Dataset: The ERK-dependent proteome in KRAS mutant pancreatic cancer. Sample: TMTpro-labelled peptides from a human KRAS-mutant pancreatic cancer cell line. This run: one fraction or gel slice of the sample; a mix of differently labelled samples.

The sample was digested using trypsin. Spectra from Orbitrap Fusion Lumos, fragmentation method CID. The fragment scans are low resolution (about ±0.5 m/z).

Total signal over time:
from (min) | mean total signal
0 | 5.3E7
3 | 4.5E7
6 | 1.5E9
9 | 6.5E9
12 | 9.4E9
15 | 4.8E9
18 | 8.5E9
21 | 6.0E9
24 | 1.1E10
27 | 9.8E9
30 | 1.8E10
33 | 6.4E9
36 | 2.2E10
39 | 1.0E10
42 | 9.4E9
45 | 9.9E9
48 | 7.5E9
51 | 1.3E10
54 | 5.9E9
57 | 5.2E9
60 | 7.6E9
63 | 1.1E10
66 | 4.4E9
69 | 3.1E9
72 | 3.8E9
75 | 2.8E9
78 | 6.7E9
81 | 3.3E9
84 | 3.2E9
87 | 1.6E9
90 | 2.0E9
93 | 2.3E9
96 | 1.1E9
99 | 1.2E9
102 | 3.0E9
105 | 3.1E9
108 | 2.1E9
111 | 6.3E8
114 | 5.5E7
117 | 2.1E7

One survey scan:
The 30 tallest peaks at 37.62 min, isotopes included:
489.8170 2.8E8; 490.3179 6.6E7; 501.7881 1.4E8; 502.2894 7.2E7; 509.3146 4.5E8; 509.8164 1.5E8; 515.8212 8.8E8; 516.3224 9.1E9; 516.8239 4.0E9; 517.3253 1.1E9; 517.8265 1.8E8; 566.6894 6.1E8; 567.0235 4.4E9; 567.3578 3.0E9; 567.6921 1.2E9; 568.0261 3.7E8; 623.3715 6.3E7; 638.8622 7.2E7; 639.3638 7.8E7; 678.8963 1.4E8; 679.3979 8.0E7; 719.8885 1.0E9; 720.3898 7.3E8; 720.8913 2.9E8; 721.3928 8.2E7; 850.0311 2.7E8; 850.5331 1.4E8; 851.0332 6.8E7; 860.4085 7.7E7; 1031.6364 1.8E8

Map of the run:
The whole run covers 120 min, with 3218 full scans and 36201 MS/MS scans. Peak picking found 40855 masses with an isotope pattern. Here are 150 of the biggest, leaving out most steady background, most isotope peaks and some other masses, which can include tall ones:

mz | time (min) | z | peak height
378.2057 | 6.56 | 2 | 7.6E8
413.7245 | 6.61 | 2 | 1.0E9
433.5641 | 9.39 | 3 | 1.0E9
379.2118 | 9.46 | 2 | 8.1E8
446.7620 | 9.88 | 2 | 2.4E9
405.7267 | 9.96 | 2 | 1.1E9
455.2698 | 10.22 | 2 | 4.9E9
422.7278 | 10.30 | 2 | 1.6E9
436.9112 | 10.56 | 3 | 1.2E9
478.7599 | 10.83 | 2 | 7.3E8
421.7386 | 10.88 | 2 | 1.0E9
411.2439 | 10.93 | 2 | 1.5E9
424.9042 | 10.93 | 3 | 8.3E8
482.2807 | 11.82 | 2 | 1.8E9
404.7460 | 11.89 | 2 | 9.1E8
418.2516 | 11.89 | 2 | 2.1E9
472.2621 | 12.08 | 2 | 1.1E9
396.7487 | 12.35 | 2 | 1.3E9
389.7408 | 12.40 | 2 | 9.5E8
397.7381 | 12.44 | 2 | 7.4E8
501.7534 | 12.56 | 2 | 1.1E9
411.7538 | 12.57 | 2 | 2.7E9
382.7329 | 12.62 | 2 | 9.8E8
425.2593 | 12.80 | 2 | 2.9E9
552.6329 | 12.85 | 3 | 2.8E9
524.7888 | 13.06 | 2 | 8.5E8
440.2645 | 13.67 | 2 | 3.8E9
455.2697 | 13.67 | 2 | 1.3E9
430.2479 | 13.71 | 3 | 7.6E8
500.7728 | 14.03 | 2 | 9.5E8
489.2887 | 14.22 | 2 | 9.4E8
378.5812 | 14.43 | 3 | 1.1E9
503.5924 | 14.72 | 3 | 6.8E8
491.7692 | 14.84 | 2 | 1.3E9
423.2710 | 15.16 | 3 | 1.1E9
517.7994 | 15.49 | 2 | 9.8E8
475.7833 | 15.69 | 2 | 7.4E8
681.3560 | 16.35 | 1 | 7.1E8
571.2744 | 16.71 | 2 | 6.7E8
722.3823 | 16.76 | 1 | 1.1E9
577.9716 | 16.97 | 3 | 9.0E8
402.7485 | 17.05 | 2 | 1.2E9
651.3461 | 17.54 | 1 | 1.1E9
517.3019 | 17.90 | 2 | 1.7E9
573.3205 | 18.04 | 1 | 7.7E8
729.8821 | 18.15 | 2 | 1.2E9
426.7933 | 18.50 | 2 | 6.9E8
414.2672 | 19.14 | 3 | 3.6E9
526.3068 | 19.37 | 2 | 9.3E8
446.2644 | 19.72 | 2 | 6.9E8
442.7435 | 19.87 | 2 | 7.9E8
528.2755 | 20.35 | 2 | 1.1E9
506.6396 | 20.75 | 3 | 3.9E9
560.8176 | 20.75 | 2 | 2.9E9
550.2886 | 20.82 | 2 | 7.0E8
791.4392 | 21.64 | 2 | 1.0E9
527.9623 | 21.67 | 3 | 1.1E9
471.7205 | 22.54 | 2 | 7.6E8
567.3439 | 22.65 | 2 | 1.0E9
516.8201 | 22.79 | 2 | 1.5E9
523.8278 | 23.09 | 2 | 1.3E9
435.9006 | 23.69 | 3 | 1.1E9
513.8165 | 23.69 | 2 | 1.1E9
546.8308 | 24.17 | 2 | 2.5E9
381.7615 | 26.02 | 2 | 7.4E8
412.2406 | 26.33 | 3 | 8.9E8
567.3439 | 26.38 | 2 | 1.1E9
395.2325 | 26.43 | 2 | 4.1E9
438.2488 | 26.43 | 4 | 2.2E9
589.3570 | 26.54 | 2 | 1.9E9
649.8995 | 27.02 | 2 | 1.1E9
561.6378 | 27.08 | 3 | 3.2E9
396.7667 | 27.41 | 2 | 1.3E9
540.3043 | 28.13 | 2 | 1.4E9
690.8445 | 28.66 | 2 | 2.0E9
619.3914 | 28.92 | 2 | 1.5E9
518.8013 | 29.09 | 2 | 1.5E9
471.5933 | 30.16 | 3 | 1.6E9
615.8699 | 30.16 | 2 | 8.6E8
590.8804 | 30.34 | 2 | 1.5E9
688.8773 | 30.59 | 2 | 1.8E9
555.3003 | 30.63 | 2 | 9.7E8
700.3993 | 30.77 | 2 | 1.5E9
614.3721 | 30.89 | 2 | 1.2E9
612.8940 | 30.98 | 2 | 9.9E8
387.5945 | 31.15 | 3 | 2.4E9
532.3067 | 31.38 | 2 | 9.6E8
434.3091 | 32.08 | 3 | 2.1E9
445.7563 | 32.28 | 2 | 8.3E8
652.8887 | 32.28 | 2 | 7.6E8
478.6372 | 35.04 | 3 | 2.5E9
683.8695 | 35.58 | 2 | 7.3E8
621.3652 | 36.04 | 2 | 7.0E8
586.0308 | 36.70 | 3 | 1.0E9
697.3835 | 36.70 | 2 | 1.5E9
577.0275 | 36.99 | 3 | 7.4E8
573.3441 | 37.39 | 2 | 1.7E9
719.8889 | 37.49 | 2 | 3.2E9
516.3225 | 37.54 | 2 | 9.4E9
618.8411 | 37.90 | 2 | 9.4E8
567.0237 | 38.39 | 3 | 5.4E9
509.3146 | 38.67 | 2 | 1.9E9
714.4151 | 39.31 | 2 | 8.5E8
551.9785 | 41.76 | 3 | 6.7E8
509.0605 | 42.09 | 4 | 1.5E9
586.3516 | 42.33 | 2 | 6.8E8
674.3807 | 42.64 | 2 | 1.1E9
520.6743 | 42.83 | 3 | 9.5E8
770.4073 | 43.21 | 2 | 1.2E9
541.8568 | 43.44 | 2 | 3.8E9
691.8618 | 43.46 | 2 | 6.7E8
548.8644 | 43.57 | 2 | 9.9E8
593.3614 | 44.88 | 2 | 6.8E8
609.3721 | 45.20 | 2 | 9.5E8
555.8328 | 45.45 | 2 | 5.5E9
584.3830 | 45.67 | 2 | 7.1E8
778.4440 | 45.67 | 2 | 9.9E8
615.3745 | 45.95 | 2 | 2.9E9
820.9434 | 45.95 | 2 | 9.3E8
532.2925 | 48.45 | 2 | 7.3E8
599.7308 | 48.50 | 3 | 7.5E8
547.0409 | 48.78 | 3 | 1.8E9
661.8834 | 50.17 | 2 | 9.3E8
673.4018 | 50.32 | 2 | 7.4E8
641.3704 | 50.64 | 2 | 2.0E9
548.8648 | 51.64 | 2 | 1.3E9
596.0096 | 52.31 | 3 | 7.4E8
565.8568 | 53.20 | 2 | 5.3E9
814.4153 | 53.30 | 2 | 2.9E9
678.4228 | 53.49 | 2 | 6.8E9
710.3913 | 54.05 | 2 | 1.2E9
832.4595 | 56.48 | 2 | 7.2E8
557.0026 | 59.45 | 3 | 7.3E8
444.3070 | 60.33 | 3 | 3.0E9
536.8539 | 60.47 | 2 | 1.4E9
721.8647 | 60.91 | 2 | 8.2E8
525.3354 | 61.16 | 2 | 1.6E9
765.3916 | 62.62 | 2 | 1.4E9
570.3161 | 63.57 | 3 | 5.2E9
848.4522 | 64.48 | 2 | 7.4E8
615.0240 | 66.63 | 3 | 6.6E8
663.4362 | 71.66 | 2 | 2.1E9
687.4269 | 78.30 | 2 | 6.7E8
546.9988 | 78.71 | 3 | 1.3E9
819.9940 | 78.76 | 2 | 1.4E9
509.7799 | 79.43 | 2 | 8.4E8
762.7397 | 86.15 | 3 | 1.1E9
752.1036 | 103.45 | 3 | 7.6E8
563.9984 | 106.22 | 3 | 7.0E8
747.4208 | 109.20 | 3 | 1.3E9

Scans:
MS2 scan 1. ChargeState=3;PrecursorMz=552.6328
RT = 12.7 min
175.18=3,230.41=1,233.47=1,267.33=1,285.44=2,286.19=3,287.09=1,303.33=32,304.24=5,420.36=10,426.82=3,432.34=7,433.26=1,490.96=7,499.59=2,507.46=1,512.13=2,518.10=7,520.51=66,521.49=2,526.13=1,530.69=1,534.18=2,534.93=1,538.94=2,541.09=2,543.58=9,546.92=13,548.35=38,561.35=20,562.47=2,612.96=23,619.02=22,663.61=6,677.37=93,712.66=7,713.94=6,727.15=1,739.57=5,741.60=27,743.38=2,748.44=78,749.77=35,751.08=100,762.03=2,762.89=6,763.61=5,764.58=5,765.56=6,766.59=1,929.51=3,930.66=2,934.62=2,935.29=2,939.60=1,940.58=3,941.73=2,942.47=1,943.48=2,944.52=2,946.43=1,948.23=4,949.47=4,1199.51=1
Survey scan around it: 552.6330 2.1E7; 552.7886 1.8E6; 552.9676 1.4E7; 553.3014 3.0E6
Sequence: (tmtpro)-DK(tmtpro)QDEEQR
Match confidence: almost certain
Peak annotations: y1 175.18, y2-17 286.19, y2 303.33, b1 420.36, b2^2+ 426.82, y3 432.34, y3 iso1 433.26, b3^2+ 490.96, parent-18^3+ 546.92, b4^2+ 548.35, y4 561.35, y4 iso1 562.47, b5^2+ 612.96, y7^2+ 619.02, b6^2+ 677.37, b7^2+ 741.60

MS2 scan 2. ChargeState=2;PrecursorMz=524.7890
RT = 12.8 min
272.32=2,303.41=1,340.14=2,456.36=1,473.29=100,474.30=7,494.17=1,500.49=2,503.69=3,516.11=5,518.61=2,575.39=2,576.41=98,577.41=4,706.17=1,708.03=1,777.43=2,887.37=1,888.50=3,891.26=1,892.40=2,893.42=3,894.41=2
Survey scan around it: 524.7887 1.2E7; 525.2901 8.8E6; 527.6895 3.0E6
Sequence: (tmtpro)-GVDPNSR
Match confidence: about even
Peak annotations: y4 473.29, y4 iso1 474.30, b3 576.41, b3 iso1 577.41

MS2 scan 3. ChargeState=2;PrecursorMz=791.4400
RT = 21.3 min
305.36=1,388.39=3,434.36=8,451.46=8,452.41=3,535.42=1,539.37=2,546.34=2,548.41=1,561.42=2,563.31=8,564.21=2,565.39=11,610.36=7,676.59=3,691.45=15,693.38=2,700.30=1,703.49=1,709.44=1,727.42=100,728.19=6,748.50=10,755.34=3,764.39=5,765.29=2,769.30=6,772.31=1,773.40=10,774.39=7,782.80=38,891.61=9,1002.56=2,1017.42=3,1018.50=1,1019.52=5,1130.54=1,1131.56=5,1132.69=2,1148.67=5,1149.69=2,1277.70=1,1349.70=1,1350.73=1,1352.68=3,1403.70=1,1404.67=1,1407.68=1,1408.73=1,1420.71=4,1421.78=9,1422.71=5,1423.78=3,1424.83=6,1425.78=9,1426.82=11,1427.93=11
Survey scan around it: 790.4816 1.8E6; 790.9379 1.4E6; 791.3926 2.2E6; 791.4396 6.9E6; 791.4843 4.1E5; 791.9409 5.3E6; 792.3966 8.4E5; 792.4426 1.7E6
Sequence: (tmtpro)-EEQTPQNK(tmtpro)
Match confidence: almost certain
Peak annotations: y1 451.46, y1 iso1 452.41, b2 563.31, b2 iso1 564.21, y2 565.39, y3-17 676.59, b3 691.45, a4 764.39, y4-17 773.40, parent-18^2+ 782.80, y5 891.61, y6-17 1002.56, b6 1017.42, b6 iso1 1018.50, y6 1019.52, b7 1131.56, b7 iso1 1132.69, y7 1148.67, y7 iso1 1149.69

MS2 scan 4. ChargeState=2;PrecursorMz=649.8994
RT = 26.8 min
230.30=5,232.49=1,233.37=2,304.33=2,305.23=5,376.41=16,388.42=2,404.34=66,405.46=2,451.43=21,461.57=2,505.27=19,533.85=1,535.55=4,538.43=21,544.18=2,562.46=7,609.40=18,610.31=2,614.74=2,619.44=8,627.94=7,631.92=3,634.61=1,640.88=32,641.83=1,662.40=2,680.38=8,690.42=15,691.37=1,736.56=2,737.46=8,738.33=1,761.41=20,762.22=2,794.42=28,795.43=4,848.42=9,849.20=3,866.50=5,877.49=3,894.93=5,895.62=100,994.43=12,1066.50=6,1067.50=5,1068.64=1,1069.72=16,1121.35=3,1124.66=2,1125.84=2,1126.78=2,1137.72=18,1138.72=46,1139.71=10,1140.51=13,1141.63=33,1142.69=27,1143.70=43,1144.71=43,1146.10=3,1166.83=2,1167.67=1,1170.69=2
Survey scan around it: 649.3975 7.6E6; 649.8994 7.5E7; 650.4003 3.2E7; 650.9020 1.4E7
Sequence: (tmtpro)-VTGGAASK(tmtpro)
Match confidence: almost certain
Peak annotations: a1 376.41, b1 404.34, b1 iso1 405.46, y1 451.43, b2 505.27, y2 538.43, b3-18 544.18, b3 562.46, y3 609.40, y3 iso1 610.31, b4 619.44, parent-18^2+ 640.88, y4 680.38, b5 690.42, b5 iso1 691.37, y5 737.46, y5 iso1 738.33, b6 761.41, b6 iso1 762.22, y6 794.42, y6 iso1 795.43, b7 848.42, y7-18 877.49, y7 895.62

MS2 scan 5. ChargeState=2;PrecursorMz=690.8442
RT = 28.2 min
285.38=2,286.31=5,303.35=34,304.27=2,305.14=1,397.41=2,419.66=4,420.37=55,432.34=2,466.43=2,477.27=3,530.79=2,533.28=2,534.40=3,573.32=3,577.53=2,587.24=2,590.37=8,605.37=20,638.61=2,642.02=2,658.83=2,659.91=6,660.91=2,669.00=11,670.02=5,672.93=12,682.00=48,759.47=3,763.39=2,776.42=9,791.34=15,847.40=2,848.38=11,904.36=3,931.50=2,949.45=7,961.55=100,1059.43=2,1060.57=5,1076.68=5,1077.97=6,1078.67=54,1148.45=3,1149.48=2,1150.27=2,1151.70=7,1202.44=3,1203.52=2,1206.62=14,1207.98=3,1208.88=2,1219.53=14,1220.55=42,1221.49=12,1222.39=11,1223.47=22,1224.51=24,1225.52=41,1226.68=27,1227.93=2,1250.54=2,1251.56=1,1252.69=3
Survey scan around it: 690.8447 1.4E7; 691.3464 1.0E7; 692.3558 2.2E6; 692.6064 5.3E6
Sequence: (tmtpro)-DGGAWGTEQR
Match confidence: almost certain
Peak annotations: y2-17 286.31, y2 303.35, b1 420.37, y3 432.34, b2 477.27, y4 533.28, b3 534.40, y5-17 573.32, y5 590.37, b4 605.37, parent-18^2+ 682.00, y6-17 759.47, a5 763.39, y6 776.42, b5 791.34, b6 848.38, y8 904.36, b7-18 931.50, b7 949.45, y9 961.55, b8-18 1060.57, b8 1078.67, b9 1206.62

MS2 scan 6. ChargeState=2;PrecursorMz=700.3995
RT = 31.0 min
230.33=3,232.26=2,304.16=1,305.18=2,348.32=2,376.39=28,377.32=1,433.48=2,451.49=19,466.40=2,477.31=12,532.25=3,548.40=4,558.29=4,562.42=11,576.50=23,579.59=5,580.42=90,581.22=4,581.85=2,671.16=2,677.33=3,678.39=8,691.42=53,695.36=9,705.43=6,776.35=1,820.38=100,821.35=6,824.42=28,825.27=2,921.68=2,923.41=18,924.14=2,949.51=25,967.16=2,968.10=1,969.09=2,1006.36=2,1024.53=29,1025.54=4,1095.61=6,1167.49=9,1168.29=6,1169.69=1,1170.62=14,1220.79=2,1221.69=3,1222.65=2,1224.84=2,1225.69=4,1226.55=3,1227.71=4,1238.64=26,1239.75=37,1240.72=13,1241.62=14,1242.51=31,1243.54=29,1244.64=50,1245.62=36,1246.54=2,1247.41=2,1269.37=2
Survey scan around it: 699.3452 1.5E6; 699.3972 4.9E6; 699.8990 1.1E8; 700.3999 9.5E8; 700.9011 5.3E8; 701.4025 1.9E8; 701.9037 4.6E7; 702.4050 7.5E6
Sequence: (tmtpro)-ATVEDEK(tmtpro)
Match confidence: almost certain
Peak annotations: a1 348.32, b1 376.39, b1 iso1 377.32, y1 451.49, b2 477.31, a3 548.40, b3-18 558.29, y2-18 562.42, b3 576.50, y2 580.42, y3-17 678.39, parent-18^2+ 691.42, y3 695.36, b4 705.43, b5 820.38, b5 iso1 821.35, y4 824.42, y4 iso1 825.27, y5 923.41, b6 949.51, y6 1024.53, y6 iso1 1025.54

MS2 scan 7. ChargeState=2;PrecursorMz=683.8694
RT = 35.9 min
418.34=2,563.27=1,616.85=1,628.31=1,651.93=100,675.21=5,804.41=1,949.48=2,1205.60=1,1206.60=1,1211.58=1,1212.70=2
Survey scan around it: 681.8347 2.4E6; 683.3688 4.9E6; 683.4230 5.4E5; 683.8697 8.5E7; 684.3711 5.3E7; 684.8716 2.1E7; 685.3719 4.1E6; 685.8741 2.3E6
Sequence: (tmtpro)-LQEEM(ox)LQR
Match confidence: highly likely
Peak annotations: nothing assigned

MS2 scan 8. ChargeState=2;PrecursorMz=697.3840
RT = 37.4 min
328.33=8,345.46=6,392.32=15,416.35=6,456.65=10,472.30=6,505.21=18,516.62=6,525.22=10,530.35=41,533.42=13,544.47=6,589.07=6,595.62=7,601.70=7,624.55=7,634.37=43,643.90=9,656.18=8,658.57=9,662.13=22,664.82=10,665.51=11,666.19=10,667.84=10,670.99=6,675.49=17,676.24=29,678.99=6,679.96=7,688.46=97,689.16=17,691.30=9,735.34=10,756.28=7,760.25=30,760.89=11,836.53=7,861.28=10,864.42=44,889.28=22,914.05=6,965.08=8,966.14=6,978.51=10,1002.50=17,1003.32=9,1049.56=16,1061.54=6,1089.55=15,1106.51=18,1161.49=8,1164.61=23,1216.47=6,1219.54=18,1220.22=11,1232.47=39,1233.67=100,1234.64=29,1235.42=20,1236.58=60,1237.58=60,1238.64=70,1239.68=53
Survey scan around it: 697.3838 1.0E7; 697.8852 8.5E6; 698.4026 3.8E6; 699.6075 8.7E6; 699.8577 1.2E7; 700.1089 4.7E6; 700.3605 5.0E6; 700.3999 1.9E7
Sequence: (tmtpro)-SLETENAGLR
Match confidence: almost certain
Peak annotations: y3-17 328.33, b1 392.32, y4 416.35, b2 505.21, y5 530.35, b3 634.37, parent-18^2+ 688.46, parent-17^2+ 689.16, b4 735.34, y7 760.25, a5 836.53, b5 864.42, y8 889.28, b6 978.51, y9 1002.50, y9 iso1 1003.32, b7 1049.56, b8-17 1089.55, b8 1106.51, b9 1219.54

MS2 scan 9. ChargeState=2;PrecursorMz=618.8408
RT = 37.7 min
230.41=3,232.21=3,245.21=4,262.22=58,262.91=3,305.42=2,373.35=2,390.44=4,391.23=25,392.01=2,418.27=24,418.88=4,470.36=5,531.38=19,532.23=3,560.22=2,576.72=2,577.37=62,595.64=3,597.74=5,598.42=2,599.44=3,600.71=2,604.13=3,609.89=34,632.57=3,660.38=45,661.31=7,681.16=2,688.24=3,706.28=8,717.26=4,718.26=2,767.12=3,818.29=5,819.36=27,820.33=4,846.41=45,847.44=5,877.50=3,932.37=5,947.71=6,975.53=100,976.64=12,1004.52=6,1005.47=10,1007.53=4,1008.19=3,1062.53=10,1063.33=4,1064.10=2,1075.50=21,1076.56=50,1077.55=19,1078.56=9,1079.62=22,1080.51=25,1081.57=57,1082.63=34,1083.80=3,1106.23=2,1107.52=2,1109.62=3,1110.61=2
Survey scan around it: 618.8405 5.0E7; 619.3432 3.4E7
Sequence: (tmtpro)-LLEGEESR
Match confidence: almost certain
Peak annotations: y2-17 245.21, y2 262.22, y3 391.23, b1 418.27, b2 531.38, b2 iso1 532.23, y5-17 560.22, y5 577.37, parent-18^2+ 609.89, b3 660.38, b3 iso1 661.31, y6-18 688.24, y6 706.28, y7 819.36, y7 iso1 820.33, b5 846.41, b5 iso1 847.44, b6 975.53, b6 iso1 976.64, b7 1062.53

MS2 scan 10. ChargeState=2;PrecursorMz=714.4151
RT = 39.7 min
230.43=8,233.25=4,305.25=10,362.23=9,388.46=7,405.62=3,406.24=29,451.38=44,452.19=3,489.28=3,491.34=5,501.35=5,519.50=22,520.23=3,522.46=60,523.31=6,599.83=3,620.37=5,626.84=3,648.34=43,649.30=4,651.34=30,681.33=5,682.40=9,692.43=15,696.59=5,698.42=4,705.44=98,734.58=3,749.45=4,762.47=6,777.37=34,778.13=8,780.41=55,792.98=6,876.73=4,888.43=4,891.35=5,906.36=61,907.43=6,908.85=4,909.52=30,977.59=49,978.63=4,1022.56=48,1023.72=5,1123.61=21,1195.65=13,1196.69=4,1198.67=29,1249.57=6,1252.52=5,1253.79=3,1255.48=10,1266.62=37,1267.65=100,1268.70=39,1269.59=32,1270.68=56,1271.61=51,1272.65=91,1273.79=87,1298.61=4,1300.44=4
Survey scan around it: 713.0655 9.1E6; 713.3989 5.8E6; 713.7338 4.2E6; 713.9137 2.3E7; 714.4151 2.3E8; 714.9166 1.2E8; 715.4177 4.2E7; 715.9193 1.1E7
Sequence: (tmtpro)-TLEEEAK(tmtpro)
Match confidence: almost certain
Peak annotations: b1 406.24, y1 451.38, y1 iso1 452.19, a2 491.34, b2-18 501.35, b2 519.50, y2 522.46, y2 iso1 523.31, a3 620.37, b3 648.34, b3 iso1 649.30, y3 651.34, parent-18^2+ 705.44, a4 749.45, y4-18 762.47, b4 777.37, y4 780.41, b5-18 888.43, b5 906.36, b5 iso1 907.43, y5 909.52, b6 977.59, b6 iso1 978.63, y6 1022.56, y6 iso1 1023.72

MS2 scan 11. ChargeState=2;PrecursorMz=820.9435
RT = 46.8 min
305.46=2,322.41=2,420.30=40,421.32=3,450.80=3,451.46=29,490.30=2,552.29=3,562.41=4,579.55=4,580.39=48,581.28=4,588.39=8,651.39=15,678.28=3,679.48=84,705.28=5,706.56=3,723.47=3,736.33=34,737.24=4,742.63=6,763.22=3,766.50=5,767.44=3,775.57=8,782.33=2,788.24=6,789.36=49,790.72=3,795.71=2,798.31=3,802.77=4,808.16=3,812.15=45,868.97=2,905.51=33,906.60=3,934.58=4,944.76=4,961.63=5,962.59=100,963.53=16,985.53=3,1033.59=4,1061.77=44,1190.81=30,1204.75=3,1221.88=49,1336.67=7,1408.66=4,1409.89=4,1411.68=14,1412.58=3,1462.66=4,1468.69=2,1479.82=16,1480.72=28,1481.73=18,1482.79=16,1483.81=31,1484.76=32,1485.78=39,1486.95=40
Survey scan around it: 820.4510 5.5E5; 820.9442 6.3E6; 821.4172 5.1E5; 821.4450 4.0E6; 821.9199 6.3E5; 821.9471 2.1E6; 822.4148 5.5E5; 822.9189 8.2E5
Sequence: (tmtpro)-DC(cam)VGPEVEK(tmtpro)
Match confidence: almost certain
Peak annotations: b1 420.30, b1 iso1 421.32, y1 451.46, a2 552.29, b2 or y2 580.39, a3 651.39, b3 or y3 679.48, b4 736.33, b4 iso1 737.24, y4-18 790.72, parent-18^2+ 812.15, y5 905.51, y5 iso1 906.60, a6 934.58, y6 or b6 962.59, a7 1033.59, y7 1061.77, b8 1190.81, y8-17 1204.75, y8 1221.88

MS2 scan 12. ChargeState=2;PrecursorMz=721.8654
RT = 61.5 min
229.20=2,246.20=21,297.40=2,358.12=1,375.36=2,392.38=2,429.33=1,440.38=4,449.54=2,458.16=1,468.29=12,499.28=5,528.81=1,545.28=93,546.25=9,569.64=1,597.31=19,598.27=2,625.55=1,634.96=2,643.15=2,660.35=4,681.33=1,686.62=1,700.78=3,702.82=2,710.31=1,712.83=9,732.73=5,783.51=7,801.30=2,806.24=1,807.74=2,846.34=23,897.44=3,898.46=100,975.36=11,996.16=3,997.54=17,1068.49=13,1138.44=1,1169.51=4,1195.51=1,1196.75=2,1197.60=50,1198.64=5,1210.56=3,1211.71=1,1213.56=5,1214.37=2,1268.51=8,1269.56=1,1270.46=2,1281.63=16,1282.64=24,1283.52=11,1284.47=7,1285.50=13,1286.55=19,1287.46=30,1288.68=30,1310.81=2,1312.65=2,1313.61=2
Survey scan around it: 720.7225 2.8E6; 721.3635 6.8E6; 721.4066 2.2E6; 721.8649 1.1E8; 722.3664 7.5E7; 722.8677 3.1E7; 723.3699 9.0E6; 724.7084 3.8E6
Sequence: (tmtpro)-YEWDVAEAR
Match confidence: almost certain
Peak annotations: y2-17 229.20, y2 246.20, a1 440.38, b1 468.29, y5 545.28, y5 iso1 546.25, b2 597.31, b2 iso1 598.27, y6 660.35, parent-18^2+ 712.83, b3 783.51, y7 846.34, b4 898.46, y8 975.36, b5 997.54, b6 1068.49, a7 1169.51, b7 1197.60, b7 iso1 1198.64, b8 1268.51, b8 iso1 1269.56

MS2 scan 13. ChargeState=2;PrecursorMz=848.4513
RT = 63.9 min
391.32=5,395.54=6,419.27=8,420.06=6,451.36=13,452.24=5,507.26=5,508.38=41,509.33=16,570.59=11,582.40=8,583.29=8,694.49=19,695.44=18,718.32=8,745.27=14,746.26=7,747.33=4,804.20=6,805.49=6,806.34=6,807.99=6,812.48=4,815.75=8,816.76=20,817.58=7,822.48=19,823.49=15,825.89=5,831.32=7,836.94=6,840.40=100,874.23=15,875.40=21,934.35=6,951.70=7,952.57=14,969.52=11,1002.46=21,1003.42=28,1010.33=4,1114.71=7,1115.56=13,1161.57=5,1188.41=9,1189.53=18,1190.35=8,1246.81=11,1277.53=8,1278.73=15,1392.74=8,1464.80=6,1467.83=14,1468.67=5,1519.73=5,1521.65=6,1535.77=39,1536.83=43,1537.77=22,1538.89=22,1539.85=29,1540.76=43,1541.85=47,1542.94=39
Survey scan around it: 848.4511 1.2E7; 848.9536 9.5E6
Sequence: (tmtpro)-NYYEQWGK(tmtpro)
Match confidence: almost certain
Peak annotations: a1 391.32, b1 419.27, y1 451.36, y1 iso1 452.24, y2 508.38, y2 iso1 509.33, b2 582.40, y3 694.49, b3 745.27, b3 iso1 746.26, y4-17 805.49, y4 822.48, parent-17^2+ 840.40, b4 874.23, y5-17 934.35, y5 951.70, b5 1002.46, y6 1114.71, b6 1188.41, y7 1277.53

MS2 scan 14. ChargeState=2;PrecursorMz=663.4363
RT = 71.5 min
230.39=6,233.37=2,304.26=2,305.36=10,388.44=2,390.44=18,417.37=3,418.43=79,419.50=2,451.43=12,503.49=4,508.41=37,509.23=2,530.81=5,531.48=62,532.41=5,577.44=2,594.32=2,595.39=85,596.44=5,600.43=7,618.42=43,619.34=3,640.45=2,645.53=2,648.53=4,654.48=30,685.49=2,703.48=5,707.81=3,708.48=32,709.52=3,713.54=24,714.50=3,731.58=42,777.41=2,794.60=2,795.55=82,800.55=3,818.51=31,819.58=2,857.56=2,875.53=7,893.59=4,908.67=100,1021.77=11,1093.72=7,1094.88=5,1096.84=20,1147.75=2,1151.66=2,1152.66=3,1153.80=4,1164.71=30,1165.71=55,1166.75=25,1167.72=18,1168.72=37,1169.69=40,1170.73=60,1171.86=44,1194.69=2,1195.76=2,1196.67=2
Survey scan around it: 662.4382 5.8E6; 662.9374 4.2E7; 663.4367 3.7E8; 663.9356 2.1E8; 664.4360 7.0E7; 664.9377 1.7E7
Sequence: (tmtpro)-LLSLSGK(tmtpro)
Match confidence: about even
Alternative assignments: (tmtpro)-LLSISGK(tmtpro) (about even); (tmtpro)-ILSLSGK(tmtpro) (less likely); (tmtpro)-LISISGK(tmtpro) (less likely)
Peak annotations (best match): a1 390.44, b1 418.43, b1 iso1 419.50, y1 451.43, a2 503.49, y2 508.41, y2 iso1 509.23, b2 531.48, b2 iso1 532.41, y3-18 577.44, y3 595.39, y3 iso1 596.44, b3-18 600.43, b3 618.42, b3 iso1 619.34, parent-18^2+ 654.48, a4 703.48, y4 708.48, y4 iso1 709.52, b4-18 713.54, b4-18 iso1 714.50, b4 731.58, y5 795.55, b5-18 800.55, b5 818.51, b5 iso1 819.58, b6-18 857.56, b6 875.53, y6 908.67

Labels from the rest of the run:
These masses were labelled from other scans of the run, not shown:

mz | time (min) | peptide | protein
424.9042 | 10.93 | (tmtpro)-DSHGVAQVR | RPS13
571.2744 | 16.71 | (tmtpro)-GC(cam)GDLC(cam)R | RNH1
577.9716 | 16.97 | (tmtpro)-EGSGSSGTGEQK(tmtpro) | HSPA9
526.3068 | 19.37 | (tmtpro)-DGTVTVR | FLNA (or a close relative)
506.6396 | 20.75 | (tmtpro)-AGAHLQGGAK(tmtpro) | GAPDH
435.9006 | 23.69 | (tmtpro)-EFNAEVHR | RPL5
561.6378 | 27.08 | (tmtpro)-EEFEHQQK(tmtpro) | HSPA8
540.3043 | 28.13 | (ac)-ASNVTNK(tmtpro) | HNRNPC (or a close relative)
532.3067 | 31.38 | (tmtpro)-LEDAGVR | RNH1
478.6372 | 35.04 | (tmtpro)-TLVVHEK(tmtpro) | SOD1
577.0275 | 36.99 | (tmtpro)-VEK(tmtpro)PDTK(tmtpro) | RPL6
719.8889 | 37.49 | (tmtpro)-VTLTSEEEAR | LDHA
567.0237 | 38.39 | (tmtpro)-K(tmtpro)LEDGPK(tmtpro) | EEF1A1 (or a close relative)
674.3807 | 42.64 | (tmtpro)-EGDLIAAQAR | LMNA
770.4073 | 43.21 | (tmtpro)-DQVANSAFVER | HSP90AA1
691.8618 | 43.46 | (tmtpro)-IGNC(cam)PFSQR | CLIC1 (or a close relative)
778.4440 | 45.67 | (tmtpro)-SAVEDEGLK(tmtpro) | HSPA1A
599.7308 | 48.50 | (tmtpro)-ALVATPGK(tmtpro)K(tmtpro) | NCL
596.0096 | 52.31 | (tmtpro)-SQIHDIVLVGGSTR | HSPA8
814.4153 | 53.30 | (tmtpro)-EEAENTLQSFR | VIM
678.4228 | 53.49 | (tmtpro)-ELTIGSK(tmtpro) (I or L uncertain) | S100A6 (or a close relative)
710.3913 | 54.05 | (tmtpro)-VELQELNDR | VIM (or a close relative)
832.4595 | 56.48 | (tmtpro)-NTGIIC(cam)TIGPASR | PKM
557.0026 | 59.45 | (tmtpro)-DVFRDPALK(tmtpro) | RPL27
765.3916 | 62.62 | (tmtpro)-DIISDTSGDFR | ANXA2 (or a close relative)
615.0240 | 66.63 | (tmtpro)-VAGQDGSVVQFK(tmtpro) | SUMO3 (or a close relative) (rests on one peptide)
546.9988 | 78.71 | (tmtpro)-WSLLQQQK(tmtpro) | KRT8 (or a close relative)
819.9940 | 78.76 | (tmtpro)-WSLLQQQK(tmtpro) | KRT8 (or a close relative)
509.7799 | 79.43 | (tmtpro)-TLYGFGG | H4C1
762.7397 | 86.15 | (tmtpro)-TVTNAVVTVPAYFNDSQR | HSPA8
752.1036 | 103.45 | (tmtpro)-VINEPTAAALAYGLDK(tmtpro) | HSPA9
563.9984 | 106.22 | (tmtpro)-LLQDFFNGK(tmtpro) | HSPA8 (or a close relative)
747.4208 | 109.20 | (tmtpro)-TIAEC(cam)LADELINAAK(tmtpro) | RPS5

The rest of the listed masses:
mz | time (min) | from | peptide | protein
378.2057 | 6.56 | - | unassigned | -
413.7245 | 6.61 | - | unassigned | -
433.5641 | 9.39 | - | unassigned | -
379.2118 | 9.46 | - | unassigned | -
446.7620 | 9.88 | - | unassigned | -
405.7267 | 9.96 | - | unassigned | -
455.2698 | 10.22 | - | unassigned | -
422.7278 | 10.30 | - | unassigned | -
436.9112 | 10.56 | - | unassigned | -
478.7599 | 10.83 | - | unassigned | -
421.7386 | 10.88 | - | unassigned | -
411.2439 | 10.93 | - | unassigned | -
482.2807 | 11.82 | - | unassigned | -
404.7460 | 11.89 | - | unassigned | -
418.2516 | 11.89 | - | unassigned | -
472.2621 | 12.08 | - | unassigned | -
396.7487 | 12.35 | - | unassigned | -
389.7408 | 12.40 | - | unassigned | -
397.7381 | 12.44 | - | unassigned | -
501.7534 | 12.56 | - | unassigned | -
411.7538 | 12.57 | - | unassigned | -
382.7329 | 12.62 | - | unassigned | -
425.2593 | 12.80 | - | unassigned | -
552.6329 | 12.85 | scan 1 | (tmtpro)-DK(tmtpro)QDEEQR | CALR
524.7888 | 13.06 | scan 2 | (tmtpro)-GVDPNSR (uncertain) | JPT1, if the peptide is right
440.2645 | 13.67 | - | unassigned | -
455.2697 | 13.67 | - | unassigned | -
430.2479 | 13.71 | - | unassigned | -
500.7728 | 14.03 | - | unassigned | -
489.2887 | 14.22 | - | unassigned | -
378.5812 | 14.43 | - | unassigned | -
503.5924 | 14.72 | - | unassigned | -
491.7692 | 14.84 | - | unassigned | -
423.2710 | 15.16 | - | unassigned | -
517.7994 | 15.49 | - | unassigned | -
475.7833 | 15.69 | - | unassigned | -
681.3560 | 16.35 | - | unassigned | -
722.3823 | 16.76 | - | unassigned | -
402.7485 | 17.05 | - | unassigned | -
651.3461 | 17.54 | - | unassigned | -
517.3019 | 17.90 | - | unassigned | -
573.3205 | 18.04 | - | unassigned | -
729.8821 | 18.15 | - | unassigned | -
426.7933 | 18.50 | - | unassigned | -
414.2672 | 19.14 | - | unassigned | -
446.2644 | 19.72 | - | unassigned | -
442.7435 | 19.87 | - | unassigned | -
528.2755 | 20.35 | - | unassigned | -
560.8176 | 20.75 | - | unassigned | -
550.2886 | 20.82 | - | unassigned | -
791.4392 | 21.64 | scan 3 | (tmtpro)-EEQTPQNK(tmtpro) | LDHA
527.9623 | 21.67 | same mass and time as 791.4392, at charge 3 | (tmtpro)-EEQTPQNK(tmtpro) | LDHA
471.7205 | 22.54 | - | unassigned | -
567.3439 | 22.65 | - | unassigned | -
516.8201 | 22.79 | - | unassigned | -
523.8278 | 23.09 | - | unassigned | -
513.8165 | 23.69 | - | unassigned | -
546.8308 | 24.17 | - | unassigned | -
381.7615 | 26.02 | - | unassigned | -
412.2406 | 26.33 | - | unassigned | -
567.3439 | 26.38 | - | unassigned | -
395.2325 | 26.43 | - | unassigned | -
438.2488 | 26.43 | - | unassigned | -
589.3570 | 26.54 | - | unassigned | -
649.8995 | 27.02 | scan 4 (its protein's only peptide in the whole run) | (tmtpro)-VTGGAASK(tmtpro) | RPL35 (rests on one peptide)
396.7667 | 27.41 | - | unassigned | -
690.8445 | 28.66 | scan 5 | (tmtpro)-DGGAWGTEQR | LGALS1
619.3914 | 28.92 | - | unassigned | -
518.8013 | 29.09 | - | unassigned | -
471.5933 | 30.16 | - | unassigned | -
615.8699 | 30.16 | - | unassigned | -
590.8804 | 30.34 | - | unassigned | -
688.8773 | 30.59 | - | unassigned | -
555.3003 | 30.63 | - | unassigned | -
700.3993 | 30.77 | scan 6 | (tmtpro)-ATVEDEK(tmtpro) | HSPA8
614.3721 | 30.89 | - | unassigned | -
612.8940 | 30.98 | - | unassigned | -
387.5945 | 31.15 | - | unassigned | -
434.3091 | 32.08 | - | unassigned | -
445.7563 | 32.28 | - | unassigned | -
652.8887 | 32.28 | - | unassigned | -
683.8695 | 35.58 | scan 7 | (tmtpro)-LQEEM(ox)LQR | VIM
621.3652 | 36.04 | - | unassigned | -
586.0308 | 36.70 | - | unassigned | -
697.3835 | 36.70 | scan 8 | (tmtpro)-SLETENAGLR | LMNA
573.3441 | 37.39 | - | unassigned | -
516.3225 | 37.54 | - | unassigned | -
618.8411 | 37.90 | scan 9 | (tmtpro)-LLEGEESR | KRT8 (or a close relative)
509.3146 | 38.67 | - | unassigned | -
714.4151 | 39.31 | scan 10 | (tmtpro)-TLEEEAK(tmtpro) | MYH9
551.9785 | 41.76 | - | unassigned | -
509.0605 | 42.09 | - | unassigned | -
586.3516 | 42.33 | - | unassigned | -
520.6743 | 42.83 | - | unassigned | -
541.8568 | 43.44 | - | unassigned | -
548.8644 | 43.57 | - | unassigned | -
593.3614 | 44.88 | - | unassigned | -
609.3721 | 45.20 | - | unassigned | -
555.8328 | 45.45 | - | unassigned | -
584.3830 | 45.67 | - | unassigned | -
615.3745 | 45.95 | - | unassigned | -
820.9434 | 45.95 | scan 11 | (tmtpro)-DC(cam)VGPEVEK(tmtpro) | PGK1
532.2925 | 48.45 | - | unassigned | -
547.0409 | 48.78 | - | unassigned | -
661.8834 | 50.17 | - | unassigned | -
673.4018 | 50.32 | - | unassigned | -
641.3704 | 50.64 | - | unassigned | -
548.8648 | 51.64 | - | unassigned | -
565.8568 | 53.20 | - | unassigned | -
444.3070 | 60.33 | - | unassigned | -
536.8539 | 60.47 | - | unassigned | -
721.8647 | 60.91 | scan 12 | (tmtpro)-YEWDVAEAR | EEF2
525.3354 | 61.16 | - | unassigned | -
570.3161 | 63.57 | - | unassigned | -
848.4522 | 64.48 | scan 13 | (tmtpro)-NYYEQWGK(tmtpro) | HNRNPA2B1
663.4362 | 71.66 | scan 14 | (tmtpro)-LLSLSGK(tmtpro) (I or L uncertain) | IARS1 (or a close relative)
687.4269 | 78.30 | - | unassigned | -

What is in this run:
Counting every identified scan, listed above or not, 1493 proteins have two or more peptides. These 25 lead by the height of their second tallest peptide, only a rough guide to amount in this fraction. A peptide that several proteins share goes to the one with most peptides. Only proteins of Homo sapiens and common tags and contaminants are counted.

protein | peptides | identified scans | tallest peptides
Actin, cytoplasmic 2 (ACTG1, P63261) | 14 | 53 | 9.6E9 2.2E9 4.8E8
Heat shock cognate 71 kDa protein (HSPA8, P11142) | 10 | 50 | 3.2E9 1.5E9 1.1E9
Vimentin (VIM, P08670) | 8 | 41 | 2.9E9 1.2E9 7.3E8
Prelamin-A/C (LMNA, P02545) | 5 | 6 | 1.5E9 1.1E9 5.7E6
L-lactate dehydrogenase A chain (LDHA, P00338) | 4 | 9 | 3.2E9 1.0E9 5.3E6
Keratin, type II cytoskeletal 8 (KRT8, P05787) | 14 | 51 | 1.4E9 9.4E8 1.6E8
Heat shock 70 kDa protein 1A (HSPA1A, P0DMV8) | 4 | 11 | 9.9E8 8.9E8 4.2E8
Stress-70 protein, mitochondrial (HSPA9, P38646) | 10 | 37 | 9.0E8 7.6E8 5.4E8
Ribonuclease inhibitor (RNH1, P13489) | 8 | 14 | 9.6E8 6.7E8 1.9E8
Tropomyosin alpha-3 chain (TPM3, P06753) | 4 | 12 | 6.4E8 6.1E8 1.3E8
Glyceraldehyde-3-phosphate dehydrogenase (GAPDH, P04406) | 6 | 13 | 3.9E9 4.3E8 2.6E7
ADP/ATP translocase 2 (SLC25A5, P05141) (or a close relative) | 3 | 11 | 6.5E8 4.3E8 9.2E7
Myosin-9 (MYH9, P35579) | 19 | 41 | 8.5E8 3.9E8 3.4E8
Large ribosomal subunit protein eL6 (RPL6, Q02878) | 2 | 4 | 7.4E8 3.4E8
Fructose-bisphosphate aldolase A (ALDOA, P04075) | 7 | 50 | 3.6E8 3.2E8 1.3E8
Transitional endoplasmic reticulum ATPase (VCP, P55072) | 4 | 13 | 5.2E8 3.1E8 2.3E7
Elongation factor 2 (EEF2, P13639) | 7 | 13 | 8.2E8 3.0E8 2.9E8
Protein disulfide-isomerase A3 (PDIA3, P30101) | 6 | 22 | 6.1E8 2.8E8 1.4E8
Glucose-6-phosphate 1-dehydrogenase (G6PD, P11413) | 8 | 27 | 3.5E8 2.6E8 2.0E8
Inorganic pyrophosphatase (PPA1, Q15181) | 5 | 8 | 3.7E8 2.6E8 6.8E7
Lupus La protein (SSB, P05455) | 3 | 6 | 3.3E8 2.5E8 9.5E7
Malate dehydrogenase, mitochondrial (MDH2, P40926) | 3 | 24 | 2.5E8 2.4E8 7.8E6
Heterogeneous nuclear ribonucleoprotein M (HNRNPM, P52272) | 3 | 10 | 6.0E8 2.4E8 9.6E6
Transcription intermediary factor 1-beta (TRIM28, Q13263) | 7 | 18 | 3.0E8 2.3E8 1.7E8
Chloride intracellular channel protein 1 (CLIC1, O00299) | 4 | 9 | 6.7E8 2.3E8 2.1E8